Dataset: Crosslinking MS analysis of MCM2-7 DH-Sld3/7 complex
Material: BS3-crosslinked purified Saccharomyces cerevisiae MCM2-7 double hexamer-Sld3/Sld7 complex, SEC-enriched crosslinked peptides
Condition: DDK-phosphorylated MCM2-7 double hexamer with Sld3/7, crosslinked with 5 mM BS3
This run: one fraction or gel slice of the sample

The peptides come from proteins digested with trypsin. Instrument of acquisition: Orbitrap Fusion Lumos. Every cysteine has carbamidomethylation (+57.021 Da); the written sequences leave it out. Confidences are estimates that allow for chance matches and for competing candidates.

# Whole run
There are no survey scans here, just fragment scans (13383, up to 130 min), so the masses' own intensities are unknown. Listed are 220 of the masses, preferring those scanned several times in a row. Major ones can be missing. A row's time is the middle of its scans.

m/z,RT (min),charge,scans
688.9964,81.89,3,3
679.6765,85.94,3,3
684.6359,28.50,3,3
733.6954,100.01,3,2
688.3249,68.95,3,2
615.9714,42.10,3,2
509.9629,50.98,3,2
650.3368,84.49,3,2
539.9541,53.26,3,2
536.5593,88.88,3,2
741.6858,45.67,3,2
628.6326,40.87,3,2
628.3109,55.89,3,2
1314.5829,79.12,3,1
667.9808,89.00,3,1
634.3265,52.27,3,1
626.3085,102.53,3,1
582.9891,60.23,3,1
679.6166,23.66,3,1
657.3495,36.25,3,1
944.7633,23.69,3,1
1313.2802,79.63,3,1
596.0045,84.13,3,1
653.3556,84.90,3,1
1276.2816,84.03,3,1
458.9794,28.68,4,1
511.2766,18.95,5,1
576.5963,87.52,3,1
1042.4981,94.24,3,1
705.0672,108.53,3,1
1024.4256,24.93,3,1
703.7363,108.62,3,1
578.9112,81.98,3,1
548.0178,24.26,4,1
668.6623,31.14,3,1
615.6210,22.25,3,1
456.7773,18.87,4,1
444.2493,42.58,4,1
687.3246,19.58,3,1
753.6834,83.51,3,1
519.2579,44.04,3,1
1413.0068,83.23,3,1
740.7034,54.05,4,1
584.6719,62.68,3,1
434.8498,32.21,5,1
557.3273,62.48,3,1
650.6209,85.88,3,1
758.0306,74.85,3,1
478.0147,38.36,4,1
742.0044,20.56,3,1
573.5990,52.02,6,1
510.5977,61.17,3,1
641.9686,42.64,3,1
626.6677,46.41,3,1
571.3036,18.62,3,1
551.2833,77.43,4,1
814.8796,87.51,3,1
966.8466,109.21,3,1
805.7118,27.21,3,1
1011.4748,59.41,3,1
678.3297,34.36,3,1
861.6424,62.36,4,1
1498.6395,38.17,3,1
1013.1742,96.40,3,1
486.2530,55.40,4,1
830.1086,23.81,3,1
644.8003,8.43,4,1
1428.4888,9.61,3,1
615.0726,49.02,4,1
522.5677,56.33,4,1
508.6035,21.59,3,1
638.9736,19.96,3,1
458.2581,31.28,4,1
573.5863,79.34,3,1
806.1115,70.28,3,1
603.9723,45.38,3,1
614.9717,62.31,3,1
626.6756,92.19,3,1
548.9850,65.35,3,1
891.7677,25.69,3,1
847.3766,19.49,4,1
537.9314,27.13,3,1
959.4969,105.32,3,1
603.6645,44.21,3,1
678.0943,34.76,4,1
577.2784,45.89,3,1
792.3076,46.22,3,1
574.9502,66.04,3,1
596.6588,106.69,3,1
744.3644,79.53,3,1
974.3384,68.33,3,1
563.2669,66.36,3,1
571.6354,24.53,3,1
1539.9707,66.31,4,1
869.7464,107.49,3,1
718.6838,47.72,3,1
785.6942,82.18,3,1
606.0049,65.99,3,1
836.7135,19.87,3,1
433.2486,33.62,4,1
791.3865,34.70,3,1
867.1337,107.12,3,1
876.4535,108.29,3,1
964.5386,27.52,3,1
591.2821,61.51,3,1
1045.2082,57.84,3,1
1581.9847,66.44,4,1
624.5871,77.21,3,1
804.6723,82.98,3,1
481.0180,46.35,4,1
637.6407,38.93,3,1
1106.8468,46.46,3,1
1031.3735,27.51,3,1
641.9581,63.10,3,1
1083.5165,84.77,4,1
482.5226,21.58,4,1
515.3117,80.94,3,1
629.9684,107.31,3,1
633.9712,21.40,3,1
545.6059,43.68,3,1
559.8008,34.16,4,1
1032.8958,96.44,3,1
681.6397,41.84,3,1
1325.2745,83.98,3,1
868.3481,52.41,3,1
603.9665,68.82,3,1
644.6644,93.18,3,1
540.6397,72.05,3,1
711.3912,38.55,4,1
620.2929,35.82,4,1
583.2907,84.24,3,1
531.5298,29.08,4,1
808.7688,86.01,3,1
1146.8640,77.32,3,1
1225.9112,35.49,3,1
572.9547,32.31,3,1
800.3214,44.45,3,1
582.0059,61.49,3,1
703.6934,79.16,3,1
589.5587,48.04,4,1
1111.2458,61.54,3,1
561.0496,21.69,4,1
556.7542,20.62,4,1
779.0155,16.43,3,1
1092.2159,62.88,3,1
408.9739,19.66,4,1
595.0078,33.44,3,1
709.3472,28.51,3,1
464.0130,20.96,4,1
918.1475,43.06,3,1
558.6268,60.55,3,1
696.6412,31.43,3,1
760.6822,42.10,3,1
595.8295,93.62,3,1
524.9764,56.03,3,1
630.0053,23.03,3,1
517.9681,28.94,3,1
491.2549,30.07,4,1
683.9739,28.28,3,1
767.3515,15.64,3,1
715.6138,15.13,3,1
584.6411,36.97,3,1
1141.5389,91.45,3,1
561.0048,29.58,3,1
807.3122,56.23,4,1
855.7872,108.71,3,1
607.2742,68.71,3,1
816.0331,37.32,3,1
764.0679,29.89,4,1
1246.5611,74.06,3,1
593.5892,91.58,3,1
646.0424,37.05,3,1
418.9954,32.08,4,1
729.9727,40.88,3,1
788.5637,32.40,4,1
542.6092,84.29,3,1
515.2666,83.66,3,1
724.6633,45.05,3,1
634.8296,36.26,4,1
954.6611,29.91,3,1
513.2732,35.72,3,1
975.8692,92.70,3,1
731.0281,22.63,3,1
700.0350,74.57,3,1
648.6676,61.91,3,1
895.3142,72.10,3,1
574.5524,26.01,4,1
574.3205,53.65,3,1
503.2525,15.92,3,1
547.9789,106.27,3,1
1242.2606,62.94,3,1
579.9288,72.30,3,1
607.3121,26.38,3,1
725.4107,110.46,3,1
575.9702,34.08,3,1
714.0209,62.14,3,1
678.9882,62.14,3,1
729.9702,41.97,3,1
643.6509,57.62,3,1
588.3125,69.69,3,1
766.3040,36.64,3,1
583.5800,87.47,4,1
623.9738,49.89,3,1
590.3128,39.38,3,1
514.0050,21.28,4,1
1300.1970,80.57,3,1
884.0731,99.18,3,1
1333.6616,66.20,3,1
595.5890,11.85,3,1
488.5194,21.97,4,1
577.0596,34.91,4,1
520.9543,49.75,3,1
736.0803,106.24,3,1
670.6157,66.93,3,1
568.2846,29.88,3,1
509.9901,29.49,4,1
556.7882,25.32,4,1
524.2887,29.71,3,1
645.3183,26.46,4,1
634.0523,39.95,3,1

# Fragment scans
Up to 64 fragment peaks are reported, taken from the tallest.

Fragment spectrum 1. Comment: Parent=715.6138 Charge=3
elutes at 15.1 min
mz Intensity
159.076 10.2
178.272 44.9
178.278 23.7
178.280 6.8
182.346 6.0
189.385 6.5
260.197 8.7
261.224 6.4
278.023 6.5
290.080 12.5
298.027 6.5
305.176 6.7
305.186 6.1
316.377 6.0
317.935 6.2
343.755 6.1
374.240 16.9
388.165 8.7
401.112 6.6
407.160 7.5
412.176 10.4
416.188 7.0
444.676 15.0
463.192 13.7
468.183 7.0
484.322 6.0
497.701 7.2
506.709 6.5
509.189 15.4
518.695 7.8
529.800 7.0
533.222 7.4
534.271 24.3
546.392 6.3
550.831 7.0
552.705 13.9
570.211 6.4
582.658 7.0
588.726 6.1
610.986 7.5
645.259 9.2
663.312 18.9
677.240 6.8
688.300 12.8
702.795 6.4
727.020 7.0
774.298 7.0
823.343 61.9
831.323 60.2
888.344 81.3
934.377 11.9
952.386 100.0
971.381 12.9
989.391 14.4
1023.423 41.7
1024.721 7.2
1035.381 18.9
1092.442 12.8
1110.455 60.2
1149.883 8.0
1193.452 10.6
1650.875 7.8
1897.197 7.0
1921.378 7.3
Sequence: GSDRDGGADGM(+15.99)SAECECNIK
Estimated probability: 99%
What each peak is: {"y7": 952.386, "b10": 888.344, "y6": 823.343, "b9": 831.323, "y9": 1110.455, "y8": 1023.423, "y4": 534.271, "y5": 663.312, "b11": 1035.381, "y3": 374.240, "b11-H2O 2+": 509.189, "b10 2+": 444.676, "b12-H2O 2+": 552.705, "b11-CH4SO": 971.381, "y9-H2O": 1092.442, "internal-EC": 290.080, "y7-H2O": 934.377, "b13": 1193.452, "y6 2+": 412.176, "internal-SA": 159.076, "b7": 645.259, "internal-CNI": 388.165, "y2": 260.197, "b9-H2O 2+": 407.160, "y7-NH3 2+": 468.183, "b4": 416.188}

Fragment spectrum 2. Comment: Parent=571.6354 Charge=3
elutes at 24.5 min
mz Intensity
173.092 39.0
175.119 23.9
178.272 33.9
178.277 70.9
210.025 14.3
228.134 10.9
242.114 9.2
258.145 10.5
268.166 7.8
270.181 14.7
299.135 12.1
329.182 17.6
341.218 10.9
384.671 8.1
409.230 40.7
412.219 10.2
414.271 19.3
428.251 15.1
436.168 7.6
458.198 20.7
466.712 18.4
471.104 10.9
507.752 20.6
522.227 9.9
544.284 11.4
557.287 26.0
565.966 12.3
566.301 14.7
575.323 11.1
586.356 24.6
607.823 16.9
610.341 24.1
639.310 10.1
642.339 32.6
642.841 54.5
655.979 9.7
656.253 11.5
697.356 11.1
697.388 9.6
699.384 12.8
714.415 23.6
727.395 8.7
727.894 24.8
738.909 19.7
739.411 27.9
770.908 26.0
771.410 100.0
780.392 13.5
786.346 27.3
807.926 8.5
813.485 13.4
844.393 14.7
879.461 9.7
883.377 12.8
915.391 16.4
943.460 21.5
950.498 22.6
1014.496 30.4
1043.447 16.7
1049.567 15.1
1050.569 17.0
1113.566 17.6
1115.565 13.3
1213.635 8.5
Sequence: TASGIAVVAVM(+15.99)CKPHR
Estimated probability: 99%
What each peak is: {"y3": 409.230, "b2": 173.092, "y11 2+": 642.339, "y8": 1014.496, "y14-CH4SO 2+ isotope": 739.411, "y9 2+": 557.287, "y14 2+": 770.908, "y11-CH4SO 2+": 610.341, "y1": 175.119, "y8-CH4SO": 950.498, "y7": 943.460, "y8 2+": 507.752, "y14-CH4SO 2+": 738.909, "internal-ASGI": 329.182, "y9": 1113.566, "y9-CH4SO isotope": 1050.569, "y9-CH4SO": 1049.567, "y6": 844.393, "internal-AVV": 270.181, "p-NH3 3+ isotope": 566.301, "y6-CH4SO": 780.392, "p-NH3 3+": 565.966, "b4-H2O": 299.135, "y5": 697.356, "internal-GIAV": 341.218, "internal-SGI": 258.145, "b5-H2O": 412.219, "y7-CH4SO": 879.461, "b3-H2O": 242.114, "y13 2+": 727.395, "internal-M(+15.99)CK": 436.168}

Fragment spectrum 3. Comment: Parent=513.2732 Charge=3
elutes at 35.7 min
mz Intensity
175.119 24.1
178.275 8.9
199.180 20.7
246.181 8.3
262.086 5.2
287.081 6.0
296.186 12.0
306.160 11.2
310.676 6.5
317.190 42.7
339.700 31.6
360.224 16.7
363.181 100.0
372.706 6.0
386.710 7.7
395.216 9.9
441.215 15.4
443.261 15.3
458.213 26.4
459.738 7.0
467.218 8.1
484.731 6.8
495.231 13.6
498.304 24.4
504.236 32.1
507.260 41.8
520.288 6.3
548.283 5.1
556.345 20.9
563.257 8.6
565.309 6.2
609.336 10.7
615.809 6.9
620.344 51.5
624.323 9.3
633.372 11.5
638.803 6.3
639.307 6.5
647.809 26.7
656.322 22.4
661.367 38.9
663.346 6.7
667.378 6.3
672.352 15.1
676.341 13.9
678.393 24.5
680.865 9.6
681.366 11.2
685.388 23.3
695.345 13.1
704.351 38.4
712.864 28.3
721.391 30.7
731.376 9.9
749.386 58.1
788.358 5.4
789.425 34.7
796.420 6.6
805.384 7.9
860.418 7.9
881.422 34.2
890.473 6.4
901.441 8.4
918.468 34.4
Sequence: LLRDYQELM(+15.99)NVK
Estimated probability: 99%
What each peak is: {"y6": 749.386, "y5": 620.344, "y4": 507.260, "b5": 661.367, "y11-NH3 2+": 704.351, "b6": 789.425, "b7": 918.468, "y11 2+": 712.864, "y10-NH3 2+": 647.809, "b4": 498.304, "y6-CH4SO": 685.388, "y10 2+": 656.322, "y5-CH4SO": 556.345, "a2": 199.180, "y3": 360.224, "y4-CH4SO": 443.261, "a5": 633.372, "y11-CH4SO 2+ isotope": 681.366, "b6 2+": 395.216, "y6-H2O": 731.376, "y11-CH4SO 2+": 680.865, "y10-CH4SO 2+": 624.323, "internal-RDYQ": 563.257, "b7-NH3": 901.441, "y2": 246.181, "y7-NH3": 860.418, "b7 2+": 459.738, "y5 2+": 310.676, "a7": 890.473, "internal-M(+15.99)N": 262.086, "internal-LRDY": 548.283}

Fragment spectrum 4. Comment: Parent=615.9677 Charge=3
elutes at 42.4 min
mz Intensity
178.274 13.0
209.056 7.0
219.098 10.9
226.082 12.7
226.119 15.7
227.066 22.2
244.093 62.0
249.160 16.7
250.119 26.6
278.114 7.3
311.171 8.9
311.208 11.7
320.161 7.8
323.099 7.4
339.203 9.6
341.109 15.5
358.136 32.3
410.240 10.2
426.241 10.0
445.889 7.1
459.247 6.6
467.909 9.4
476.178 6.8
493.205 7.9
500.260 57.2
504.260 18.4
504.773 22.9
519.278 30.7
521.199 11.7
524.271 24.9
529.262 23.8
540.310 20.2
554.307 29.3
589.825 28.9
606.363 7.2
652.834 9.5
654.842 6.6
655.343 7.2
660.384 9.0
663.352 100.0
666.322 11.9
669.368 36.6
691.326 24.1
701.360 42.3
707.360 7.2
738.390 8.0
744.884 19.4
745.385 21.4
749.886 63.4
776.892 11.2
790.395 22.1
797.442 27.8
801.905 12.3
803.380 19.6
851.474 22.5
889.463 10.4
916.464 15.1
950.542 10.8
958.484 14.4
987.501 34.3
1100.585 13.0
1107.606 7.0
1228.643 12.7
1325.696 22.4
Sequence: DQNYPGAIAIHHPNVAE
Estimated probability: 99%
What each peak is: {"y13 2+": 663.352, "b2": 244.093, "y9": 987.501, "b3": 358.136, "y5": 529.262, "y13": 1325.696, "b2-NH3": 227.066, "y14 2+ isotope": 745.385, "y7": 803.380, "y14 2+": 744.884, "internal-PGA": 226.119, "b3-NH3": 341.109, "y8": 916.464, "y10": 1100.585, "y12": 1228.643, "b2-H2O": 226.082, "y15 2+": 801.905, "y6": 666.322, "b4": 521.199, "y2": 219.098, "internal-PGAIA": 410.240, "internal-PGAI": 339.203, "internal-PNV": 311.171, "a4": 493.205, "y13-NH3 2+ isotope": 655.343, "y13-NH3 2+": 654.842, "internal-AIHH": 459.247}

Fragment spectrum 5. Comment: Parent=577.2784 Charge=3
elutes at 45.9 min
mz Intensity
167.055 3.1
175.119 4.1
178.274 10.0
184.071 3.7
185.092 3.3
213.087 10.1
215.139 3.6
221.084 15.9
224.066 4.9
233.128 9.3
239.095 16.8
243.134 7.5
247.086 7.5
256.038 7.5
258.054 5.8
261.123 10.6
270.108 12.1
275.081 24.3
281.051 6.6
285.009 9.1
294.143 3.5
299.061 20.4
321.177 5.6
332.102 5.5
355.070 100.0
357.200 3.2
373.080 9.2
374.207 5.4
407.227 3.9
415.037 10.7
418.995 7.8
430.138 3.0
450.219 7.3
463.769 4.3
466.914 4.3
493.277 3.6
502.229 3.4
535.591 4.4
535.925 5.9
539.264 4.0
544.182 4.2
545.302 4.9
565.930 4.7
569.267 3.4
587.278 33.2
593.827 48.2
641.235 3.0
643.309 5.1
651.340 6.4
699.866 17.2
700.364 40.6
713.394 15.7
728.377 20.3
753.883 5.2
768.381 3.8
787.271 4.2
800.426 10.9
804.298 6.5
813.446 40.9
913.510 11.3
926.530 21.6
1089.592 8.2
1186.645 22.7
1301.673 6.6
Sequence: NCGPDPYIIIHESSK
Estimated probability: 99%
What each peak is: {"y10 2+": 593.827, "y7": 813.446, "y6": 700.364, "y5": 587.278, "b2": 275.081, "y10": 1186.645, "y8": 926.530, "y13 2+": 728.377, "y12 2+": 699.866, "internal-GPD": 270.108, "internal-PY": 261.123, "internal-PD": 213.087, "internal-PY-CO": 233.128, "y9": 1089.592, "a2": 247.086, "y4": 450.219, "y11": 1301.673, "b7": 804.298, "y11 2+": 651.340, "b2-NH3": 258.054, "y3": 321.177, "b3": 332.102, "internal-PYI": 374.207, "y9 2+": 545.302, "y8 2+": 463.769, "y12 3+": 466.914, "b7-NH3": 787.271, "b5": 544.182, "y14 3+": 539.264, "y7 2+": 407.227, "internal-IIHE": 493.277, "y5 2+": 294.143, "y5-H2O": 569.267, "internal-PD-CO": 185.092, "internal-CGPD": 430.138, "b6": 641.235}

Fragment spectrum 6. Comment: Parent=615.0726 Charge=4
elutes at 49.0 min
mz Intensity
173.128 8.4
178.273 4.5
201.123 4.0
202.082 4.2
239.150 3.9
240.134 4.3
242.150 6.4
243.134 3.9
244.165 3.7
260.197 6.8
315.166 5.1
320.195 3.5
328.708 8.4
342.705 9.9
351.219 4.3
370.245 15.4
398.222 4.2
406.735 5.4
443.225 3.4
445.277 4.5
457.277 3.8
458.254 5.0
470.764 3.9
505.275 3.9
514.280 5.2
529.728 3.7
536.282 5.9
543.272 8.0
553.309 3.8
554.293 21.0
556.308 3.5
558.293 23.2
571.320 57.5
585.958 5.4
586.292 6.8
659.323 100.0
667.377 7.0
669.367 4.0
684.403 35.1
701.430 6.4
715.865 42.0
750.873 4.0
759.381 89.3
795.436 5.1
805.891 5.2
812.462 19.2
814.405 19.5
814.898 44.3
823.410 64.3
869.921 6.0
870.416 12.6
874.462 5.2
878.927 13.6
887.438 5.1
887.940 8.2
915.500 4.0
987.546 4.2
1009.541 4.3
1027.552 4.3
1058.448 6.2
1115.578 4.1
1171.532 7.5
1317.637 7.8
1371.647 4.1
Sequence: KQISNLQQSISDAEQRGENALK
Estimated probability: 99%
What each peak is: {"y12 2+": 659.323, "y14 2+": 759.381, "y15 2+": 823.410, "b5": 571.320, "y15-NH3 2+": 814.898, "y13 2+": 715.865, "b6": 684.403, "y10 2+": 558.293, "b5-NH3": 554.293, "y15-H2O 2+": 814.405, "b7": 812.462, "b3": 370.245, "y16-NH3 2+": 878.927, "b6 2+": 342.705, "internal-IS-CO": 173.128, "y16 2+ isotope": 887.940, "y12": 1317.637, "b6-NH3": 667.377, "y2": 260.197, "internal-QI": 242.150, "b7 2+": 406.735, "b9 2+": 514.280, "b7-NH3": 795.436, "internal-ISN": 315.166, "y16 2+": 887.438, "y8 2+": 458.254, "y4": 445.277, "b9-H2O": 1009.541, "b9": 1027.552, "b2-NH3": 240.134, "internal-SN": 202.082, "b7-NH3 2+": 398.222, "y10": 1115.578, "y14-NH3 2+": 750.873, "y8": 915.500, "internal-IS": 201.123, "b8 2+": 470.764, "b2-H2O": 239.150, "b9-H2O 2+": 505.275, "b4": 457.277, "b5-H2O": 553.309, "y5-H2O": 556.308, "internal-QISN": 443.225}

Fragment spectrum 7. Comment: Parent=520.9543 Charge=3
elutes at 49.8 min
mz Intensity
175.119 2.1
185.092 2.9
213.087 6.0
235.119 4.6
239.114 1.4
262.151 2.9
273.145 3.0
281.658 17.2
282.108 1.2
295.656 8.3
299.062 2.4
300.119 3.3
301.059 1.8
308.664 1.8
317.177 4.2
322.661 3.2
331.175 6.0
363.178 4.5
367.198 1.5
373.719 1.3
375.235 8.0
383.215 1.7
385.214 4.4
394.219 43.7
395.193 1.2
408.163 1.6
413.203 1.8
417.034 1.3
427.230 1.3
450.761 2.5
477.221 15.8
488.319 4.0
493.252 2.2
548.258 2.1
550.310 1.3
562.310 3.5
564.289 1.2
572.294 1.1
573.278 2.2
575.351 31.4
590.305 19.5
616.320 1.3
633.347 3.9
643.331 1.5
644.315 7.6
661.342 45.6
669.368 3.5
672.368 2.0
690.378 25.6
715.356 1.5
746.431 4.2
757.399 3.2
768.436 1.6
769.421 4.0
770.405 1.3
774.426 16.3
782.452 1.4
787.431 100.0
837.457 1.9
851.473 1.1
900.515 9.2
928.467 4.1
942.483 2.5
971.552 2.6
Sequence: PHQNIALPDSLLSR
Estimated probability: 99%
What each peak is: {"y7": 787.431, "b6": 661.342, "y7 2+": 394.219, "y5": 575.351, "y6": 690.378, "b5": 590.305, "b7": 774.426, "b4": 477.221, "y8": 900.515, "b5 2+": 295.656, "y3": 375.235, "b6-NH3": 644.315, "internal-PD": 213.087, "b6 2+": 331.175, "b2": 235.119, "b3": 363.178, "y7-H2O 2+": 385.214, "a7": 746.431, "y7-H2O": 769.421, "y4": 488.319, "a6": 633.347, "a5": 562.310, "internal-PDS": 300.119, "b7-NH3": 757.399, "b6-NH3 2+": 322.661, "y2": 262.151, "internal-PD-CO": 185.092, "y9": 971.552, "y8 2+": 450.761, "internal-HQNI": 493.252, "b5-NH3": 573.278, "y1": 175.119, "y6-H2O": 672.368, "internal-LPDS": 413.203, "b6-H2O": 643.331, "b4 2+": 239.114, "internal-QNIA": 427.230, "y7-NH3": 770.405, "internal-PDS-H2O": 282.108, "b5-H2O": 572.294}

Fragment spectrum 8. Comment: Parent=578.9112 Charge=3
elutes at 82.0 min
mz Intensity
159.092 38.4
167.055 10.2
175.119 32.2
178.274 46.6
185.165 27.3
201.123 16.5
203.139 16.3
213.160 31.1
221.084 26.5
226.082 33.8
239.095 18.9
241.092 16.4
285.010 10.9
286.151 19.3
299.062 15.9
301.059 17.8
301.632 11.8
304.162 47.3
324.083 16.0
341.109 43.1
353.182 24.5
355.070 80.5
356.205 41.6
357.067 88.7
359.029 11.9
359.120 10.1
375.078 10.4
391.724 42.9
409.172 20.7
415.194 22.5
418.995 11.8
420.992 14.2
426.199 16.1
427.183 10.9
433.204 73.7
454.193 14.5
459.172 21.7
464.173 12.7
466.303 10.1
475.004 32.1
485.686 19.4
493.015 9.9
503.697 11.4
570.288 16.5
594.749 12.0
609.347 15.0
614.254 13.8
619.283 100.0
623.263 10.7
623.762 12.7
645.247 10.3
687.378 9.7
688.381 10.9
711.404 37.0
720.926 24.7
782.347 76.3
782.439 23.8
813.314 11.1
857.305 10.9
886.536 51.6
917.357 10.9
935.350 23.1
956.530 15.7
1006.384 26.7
Sequence: ENDLGSLAEYWEER plus an aluminium ion in place of three protons (+23.958 Da), site not determined
Estimated probability: 90%
What each peak is: {"y4": 619.283, "y5": 782.347, "y3": 433.204, "y2": 304.162, "b3-H2O": 341.109, "immonium W": 159.092, "b2-H2O": 226.082, "y1": 175.119, "y7": 1006.384, "y6": 935.350, "y3-H2O": 415.194, "y6-H2O 2+": 459.172, "y2-H2O": 286.151, "b4-H2O": 454.193, "y10-H2O 2+ isotope": 623.762, "y9-H2O 2+": 594.749, "y4-NH3 2+": 301.632, "y7 2+": 503.697, "y10-H2O 2+": 623.263, "b3": 359.120}

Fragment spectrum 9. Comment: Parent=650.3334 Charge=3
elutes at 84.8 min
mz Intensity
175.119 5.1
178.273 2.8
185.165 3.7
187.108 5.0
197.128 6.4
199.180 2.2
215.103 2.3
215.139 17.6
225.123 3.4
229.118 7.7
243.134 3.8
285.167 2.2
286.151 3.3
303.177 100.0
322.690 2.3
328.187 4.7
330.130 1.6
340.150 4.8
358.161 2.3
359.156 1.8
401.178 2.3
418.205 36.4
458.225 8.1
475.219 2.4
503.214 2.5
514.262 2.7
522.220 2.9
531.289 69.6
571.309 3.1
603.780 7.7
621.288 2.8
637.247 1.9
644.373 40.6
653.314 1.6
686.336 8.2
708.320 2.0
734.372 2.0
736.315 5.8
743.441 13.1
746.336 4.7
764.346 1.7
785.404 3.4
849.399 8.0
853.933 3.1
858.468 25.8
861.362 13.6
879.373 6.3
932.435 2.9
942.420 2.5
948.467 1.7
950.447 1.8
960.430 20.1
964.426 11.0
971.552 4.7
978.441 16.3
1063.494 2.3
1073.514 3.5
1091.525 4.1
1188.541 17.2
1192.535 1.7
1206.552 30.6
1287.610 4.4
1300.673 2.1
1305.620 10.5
Sequence: EIDYKDDVLDVILN(+0.98)QR
Estimated probability: 99%
What each peak is: {"y2": 303.177, "y4": 531.289, "y5": 644.373, "y3": 418.205, "b10": 1206.552, "y7": 858.468, "b8-H2O": 960.430, "a2": 215.139, "b10-H2O": 1188.541, "b8": 978.441, "b7-H2O": 861.362, "y6": 743.441, "b11": 1305.620, "internal-KDDV": 458.225, "b10 2+": 603.780, "internal-ID": 229.118, "b7": 879.373, "y1": 175.119, "internal-DV-CO": 187.108, "b3-H2O": 340.150, "b6-H2O": 746.336, "internal-DVL": 328.187, "y8": 971.552, "b11-H2O": 1287.610, "b9": 1091.525, "b2": 243.134, "b9-H2O": 1073.514, "b2-H2O": 225.123, "y2-NH3": 286.151, "y14 2+": 853.933, "internal-DYKD": 522.220, "y4-NH3": 514.262, "b4-H2O": 503.214, "internal-DV": 215.103, "y3-NH3": 401.178, "b3": 358.161, "y5 2+": 322.690, "y2-H2O": 285.167, "y11": 1300.673, "internal-KDD": 359.156, "a8": 950.447, "b6": 764.346, "internal-DDV": 330.130, "b11 2+": 653.314}

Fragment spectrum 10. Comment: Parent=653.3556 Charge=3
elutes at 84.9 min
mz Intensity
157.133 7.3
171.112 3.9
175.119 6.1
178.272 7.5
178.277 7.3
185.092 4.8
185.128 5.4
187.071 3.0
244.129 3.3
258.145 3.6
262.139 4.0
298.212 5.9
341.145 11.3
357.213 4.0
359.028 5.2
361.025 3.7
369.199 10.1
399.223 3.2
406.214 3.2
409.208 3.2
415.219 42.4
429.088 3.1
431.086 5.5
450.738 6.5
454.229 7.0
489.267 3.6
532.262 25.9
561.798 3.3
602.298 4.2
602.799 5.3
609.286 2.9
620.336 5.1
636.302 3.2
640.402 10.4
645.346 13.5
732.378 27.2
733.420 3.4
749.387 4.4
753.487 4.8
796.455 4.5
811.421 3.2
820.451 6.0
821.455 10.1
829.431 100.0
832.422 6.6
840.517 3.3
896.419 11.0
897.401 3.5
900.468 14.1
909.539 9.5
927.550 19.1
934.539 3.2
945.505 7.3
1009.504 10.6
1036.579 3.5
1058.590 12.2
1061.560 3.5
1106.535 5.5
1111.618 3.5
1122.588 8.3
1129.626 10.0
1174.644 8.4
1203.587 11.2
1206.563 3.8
Sequence: GIIDKIISSMAPSIYGHR
Estimated probability: 99%
What each peak is: {"y7": 829.431, "y7 2+": 415.219, "y6": 732.378, "y4": 532.262, "b9": 927.550, "y8": 900.468, "y5": 645.346, "b10": 1058.590, "b6": 640.402, "y3": 369.199, "b11": 1129.626, "b9-H2O": 909.539, "y8 2+": 450.738, "y1": 175.119, "internal-PS": 185.092, "b7": 753.487, "internal-IDK": 357.213, "b2": 171.112, "b11-H2O": 1111.618, "internal-DK": 244.129, "b8": 840.517, "y7-H2O 2+": 406.214, "y7-H2O": 811.421, "b4": 399.223}

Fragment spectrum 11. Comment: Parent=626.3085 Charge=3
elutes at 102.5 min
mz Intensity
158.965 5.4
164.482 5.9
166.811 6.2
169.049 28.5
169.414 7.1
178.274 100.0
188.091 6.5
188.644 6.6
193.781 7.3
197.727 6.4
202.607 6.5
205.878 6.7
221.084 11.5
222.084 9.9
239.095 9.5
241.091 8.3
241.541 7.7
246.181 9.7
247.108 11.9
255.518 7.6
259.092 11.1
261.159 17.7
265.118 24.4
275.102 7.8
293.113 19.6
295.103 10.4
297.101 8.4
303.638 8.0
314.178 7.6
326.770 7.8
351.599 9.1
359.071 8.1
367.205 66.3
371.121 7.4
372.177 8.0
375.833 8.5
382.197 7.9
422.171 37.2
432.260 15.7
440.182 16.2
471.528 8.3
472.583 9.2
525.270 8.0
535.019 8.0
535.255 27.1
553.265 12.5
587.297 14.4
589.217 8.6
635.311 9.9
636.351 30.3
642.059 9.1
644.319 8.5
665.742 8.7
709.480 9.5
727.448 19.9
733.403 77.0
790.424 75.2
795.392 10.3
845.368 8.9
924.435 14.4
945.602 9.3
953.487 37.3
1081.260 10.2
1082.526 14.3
Sequence: EYFLLEEYGPGFWVK
Estimated probability: 99%
What each peak is: {"y6": 733.403, "y7": 790.424, "y6 2+": 367.205, "y8": 953.487, "b3-H2O": 422.171, "y5": 636.351, "b4-H2O": 535.255, "a2": 265.118, "b2": 293.113, "internal-FL": 261.159, "b3": 440.182, "y3": 432.260, "b7": 924.435, "internal-PGFWV": 587.297, "y9": 1082.526, "b4": 553.265, "internal-EE": 259.092, "b6": 795.392, "y2": 246.181, "a4": 525.270, "internal-LEE": 372.177, "b2-H2O": 275.102}

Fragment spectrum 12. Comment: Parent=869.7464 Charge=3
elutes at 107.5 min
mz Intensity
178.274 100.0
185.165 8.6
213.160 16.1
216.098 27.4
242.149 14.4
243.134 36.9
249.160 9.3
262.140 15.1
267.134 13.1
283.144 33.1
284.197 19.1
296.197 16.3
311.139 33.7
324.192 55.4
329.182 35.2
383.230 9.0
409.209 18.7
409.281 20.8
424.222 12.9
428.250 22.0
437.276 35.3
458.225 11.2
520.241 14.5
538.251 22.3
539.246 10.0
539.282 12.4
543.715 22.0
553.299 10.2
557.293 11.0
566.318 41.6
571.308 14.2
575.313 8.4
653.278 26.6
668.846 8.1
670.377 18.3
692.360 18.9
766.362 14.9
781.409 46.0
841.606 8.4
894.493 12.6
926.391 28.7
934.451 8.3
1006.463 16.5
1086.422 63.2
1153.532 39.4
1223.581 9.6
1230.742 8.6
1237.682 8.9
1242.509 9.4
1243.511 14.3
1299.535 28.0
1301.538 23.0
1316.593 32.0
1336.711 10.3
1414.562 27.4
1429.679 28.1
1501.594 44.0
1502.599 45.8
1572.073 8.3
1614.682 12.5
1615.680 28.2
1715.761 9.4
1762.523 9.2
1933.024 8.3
Sequence: (-17.03)-QLVLESGALVLSDGGVCCIDEFDK
Estimated probability: 99%
What each peak is: {"y8": 1086.422, "b3": 324.192, "b8": 781.409, "y13 isotope": 1502.599, "y13": 1501.594, "b5": 566.318, "internal-LE": 243.134, "b4": 437.276, "internal-SGAL": 329.182, "y7": 926.391, "y11": 1299.535, "y12": 1414.562, "internal-SGA": 216.098, "y5": 653.278, "y4": 538.251, "y8 2+": 543.715, "a4": 409.281, "internal-ALV": 284.197, "b7-H2O": 692.360, "y3": 409.209, "a3": 296.197, "internal-LV": 213.160, "y2": 262.140, "y6": 766.362, "y4-H2O": 520.241, "internal-GAL": 242.149, "y10 isotope": 1243.511, "b9": 894.493, "y14": 1614.682, "y10": 1242.509, "internal-LV-CO": 185.165}

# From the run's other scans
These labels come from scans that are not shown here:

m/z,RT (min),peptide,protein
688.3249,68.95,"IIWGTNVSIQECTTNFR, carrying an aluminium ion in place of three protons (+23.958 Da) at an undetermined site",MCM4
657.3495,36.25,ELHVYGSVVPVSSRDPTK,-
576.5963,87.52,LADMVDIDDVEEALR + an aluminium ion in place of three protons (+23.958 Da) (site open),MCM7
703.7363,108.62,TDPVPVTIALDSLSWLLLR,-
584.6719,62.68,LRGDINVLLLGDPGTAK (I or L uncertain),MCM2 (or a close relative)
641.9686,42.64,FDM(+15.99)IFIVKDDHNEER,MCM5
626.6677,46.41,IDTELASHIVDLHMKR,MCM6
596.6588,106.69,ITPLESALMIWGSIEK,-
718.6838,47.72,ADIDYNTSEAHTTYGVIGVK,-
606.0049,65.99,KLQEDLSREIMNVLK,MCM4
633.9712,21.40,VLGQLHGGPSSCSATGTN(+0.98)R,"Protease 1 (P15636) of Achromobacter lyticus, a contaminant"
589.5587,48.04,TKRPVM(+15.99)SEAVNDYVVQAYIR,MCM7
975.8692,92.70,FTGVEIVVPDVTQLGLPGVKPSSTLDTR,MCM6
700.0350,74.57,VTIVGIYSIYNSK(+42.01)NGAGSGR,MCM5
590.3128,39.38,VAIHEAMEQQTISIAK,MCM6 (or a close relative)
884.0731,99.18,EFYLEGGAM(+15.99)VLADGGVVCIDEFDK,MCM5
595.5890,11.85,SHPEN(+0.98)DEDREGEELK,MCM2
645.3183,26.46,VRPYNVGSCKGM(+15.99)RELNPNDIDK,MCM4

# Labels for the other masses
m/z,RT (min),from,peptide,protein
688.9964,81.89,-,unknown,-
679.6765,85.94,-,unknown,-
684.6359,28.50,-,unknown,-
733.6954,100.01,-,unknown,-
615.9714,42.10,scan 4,DQNYPGAIAIHHPNVAE,"Protease 1 (P15636) of Achromobacter lyticus, a contaminant"
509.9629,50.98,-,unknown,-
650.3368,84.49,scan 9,EIDYKDDVLDVILN(+0.98)QR,MCM7
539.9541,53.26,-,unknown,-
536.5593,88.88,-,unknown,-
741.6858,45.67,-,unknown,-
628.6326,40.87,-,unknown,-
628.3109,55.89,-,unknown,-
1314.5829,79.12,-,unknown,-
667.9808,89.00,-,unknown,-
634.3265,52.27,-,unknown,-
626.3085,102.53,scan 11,EYFLLEEYGPGFWVK,SLD3
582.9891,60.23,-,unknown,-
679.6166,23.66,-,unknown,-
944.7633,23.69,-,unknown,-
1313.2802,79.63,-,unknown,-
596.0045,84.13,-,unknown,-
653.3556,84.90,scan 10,GIIDKIISSMAPSIYGHR,MCM2
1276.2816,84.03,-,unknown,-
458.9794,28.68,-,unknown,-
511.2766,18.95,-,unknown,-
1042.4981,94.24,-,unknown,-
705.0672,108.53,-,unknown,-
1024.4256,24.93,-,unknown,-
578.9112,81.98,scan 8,"ENDLGSLAEYWEER, carrying an aluminium ion in place of three protons (+23.958 Da) at an undetermined site",MCM6
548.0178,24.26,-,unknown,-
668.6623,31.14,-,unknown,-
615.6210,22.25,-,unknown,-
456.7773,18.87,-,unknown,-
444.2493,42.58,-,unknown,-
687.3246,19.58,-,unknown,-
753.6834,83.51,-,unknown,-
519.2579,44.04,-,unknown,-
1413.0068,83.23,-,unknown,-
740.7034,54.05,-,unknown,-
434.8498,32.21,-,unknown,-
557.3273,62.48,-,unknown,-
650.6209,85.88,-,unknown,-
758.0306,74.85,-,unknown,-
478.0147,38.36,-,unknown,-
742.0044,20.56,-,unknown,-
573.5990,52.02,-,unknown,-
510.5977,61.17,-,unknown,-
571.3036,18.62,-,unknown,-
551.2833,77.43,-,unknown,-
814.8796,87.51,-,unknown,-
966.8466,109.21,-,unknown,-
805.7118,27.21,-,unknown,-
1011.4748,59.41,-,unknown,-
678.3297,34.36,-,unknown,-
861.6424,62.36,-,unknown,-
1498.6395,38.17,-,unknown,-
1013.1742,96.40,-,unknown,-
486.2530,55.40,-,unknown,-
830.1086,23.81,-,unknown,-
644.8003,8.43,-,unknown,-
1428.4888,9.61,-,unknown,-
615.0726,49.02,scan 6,KQISNLQQSISDAEQRGENALK,-
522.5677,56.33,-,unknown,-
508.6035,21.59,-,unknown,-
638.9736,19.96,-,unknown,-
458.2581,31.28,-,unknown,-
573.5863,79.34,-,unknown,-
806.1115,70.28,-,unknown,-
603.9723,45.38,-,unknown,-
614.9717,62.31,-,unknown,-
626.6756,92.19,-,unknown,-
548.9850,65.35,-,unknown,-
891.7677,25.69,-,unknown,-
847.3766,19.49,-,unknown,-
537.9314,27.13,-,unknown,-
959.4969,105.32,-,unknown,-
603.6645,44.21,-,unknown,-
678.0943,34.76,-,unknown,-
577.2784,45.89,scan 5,NCGPDPYIIIHESSK,MCM5
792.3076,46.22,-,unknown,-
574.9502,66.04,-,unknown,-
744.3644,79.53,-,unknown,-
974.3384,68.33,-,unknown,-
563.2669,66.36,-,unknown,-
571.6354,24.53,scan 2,TASGIAVVAVM(+15.99)CKPHR,-
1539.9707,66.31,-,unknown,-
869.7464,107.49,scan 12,(-17.03)-QLVLESGALVLSDGGVCCIDEFDK,MCM4
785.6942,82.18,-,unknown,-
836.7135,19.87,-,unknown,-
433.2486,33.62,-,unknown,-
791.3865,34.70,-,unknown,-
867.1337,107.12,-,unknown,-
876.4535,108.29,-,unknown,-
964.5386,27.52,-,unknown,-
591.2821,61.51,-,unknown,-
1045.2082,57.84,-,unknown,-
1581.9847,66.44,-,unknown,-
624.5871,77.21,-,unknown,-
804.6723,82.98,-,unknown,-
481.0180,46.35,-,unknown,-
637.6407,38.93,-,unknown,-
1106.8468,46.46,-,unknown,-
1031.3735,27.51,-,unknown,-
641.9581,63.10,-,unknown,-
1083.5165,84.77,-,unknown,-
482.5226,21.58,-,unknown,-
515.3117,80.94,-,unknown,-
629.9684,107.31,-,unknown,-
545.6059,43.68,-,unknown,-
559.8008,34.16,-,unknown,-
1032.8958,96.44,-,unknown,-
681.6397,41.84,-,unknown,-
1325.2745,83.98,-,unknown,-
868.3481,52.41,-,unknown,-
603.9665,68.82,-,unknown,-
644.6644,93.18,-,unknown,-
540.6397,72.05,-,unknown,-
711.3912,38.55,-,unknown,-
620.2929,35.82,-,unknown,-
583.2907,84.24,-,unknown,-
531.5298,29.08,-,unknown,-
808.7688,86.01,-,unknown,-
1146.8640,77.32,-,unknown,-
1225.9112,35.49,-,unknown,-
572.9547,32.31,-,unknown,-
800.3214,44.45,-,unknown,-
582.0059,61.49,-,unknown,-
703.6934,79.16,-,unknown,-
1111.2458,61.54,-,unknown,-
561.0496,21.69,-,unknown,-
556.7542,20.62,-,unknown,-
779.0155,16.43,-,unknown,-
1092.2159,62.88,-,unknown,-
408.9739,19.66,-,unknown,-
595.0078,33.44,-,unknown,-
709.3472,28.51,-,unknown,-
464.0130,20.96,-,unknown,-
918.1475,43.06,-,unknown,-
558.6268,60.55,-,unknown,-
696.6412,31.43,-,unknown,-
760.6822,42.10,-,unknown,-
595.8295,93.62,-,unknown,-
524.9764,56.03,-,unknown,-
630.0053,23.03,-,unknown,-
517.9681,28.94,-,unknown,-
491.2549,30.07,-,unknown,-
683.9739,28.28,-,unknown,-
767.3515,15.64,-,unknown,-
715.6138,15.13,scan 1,GSDRDGGADGM(+15.99)SAECECNIK,-
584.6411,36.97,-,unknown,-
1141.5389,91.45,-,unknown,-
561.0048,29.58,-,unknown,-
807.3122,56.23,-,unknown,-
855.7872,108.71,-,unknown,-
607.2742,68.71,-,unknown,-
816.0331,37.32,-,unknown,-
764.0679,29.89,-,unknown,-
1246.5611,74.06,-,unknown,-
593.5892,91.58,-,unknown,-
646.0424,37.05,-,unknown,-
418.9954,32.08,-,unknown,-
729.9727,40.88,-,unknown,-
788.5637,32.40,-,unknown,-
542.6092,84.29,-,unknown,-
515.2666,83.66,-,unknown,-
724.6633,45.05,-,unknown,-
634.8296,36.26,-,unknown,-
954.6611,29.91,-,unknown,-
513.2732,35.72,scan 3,LLRDYQELM(+15.99)NVK,-
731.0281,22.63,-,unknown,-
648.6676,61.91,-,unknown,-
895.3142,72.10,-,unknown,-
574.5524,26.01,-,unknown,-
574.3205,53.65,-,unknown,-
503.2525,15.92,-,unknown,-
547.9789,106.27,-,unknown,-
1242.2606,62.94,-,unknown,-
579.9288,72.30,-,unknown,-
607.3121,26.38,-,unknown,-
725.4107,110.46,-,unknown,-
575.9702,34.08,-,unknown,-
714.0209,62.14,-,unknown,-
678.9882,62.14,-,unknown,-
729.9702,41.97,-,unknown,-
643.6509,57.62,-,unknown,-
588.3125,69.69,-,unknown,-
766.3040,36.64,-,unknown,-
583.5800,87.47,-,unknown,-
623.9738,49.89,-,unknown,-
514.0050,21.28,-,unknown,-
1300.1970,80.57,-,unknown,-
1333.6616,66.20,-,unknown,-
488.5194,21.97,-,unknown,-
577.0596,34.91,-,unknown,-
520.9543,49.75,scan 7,PHQNIALPDSLLSR,MCM3
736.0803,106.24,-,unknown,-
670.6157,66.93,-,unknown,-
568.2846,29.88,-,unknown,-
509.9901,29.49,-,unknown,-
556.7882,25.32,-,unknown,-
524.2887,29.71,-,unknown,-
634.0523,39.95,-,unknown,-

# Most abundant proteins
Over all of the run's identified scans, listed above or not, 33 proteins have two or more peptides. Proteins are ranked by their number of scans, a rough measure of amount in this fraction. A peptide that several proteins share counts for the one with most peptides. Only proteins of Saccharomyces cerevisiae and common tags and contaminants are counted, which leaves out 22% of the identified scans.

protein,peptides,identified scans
"DNA replication licensing factor MCM6 (MCM6, P53091)",61,321
"DNA replication licensing factor MCM3 (MCM3, P24279)",68,286
"DNA replication licensing factor MCM2 (MCM2, P29469)",61,284
"DNA replication licensing factor MCM4 (MCM4, P30665)",47,184
"DNA replication licensing factor MCM7 (MCM7, P38132)",54,179
"Albumin (ALB, P02769, Bos taurus), a common contaminant",47,158
"Protease 1 (P15636, Achromobacter lyticus), a common contaminant",22,126
"Minichromosome maintenance protein 5 (MCM5, P29496)",46,114
"DNA replication regulator SLD3 (SLD3, P53135)",39,71
"Mitochondrial morphogenesis protein SLD7 (SLD7, Q08457)",20,53
"Cell division control protein 45 (CDC45, Q08032)",11,18
"Cell division control protein 7 (CDC7, P06243)",8,16
"DDK kinase regulatory subunit DBF4 (DBF4, P32325)",8,12
"Heat shock protein SSA1 (SSA1, P10591)",7,7
"Serine/threonine-protein kinase MEC1 (MEC1, P38111)",6,6
"Origin recognition complex subunit 5 (ORC5, P50874)",4,5
"E3 ubiquitin-protein ligase TOM1 (TOM1, Q03280)",4,4
"6-phosphofructo-2-kinase 1 (PFK26, P40433)",3,4
"Origin recognition complex subunit 4 (ORC4, P54791)",3,4
"Elongator complex protein 1 (IKI3, Q06706)",3,3
"Origin recognition complex subunit 2 (ORC2, P32833)",3,3
"Origin recognition complex subunit 3 (ORC3, P54790)",3,3
"Mitochondrial protein import protein MAS5 (YDJ1, P25491)",3,3
"Multifunctional protein URA2 (URA2, P07259)",3,3
"26S proteasome regulatory subunit RPN1 (RPN1, P38764)",3,3
"Cell division control protein 48 (CDC48, P25694)",3,3
"Streptavidin (P22629, Streptomyces avidinii), a common contaminant",3,3
"Enolase 1 (ENO1, P00924)",2,2
"Endoplasmic reticulum chaperone BiP (KAR2, P16474)",2,2
"Origin recognition complex subunit 1 (ORC1, P54784)",2,2
"Elongation factor 2 (EFT1, P32324)",2,2
"Imidazoleglycerol-phosphate dehydratase (HIS3, P06633)",2,2
"Nucleolar protein 58 (NOP58, Q12499)",2,2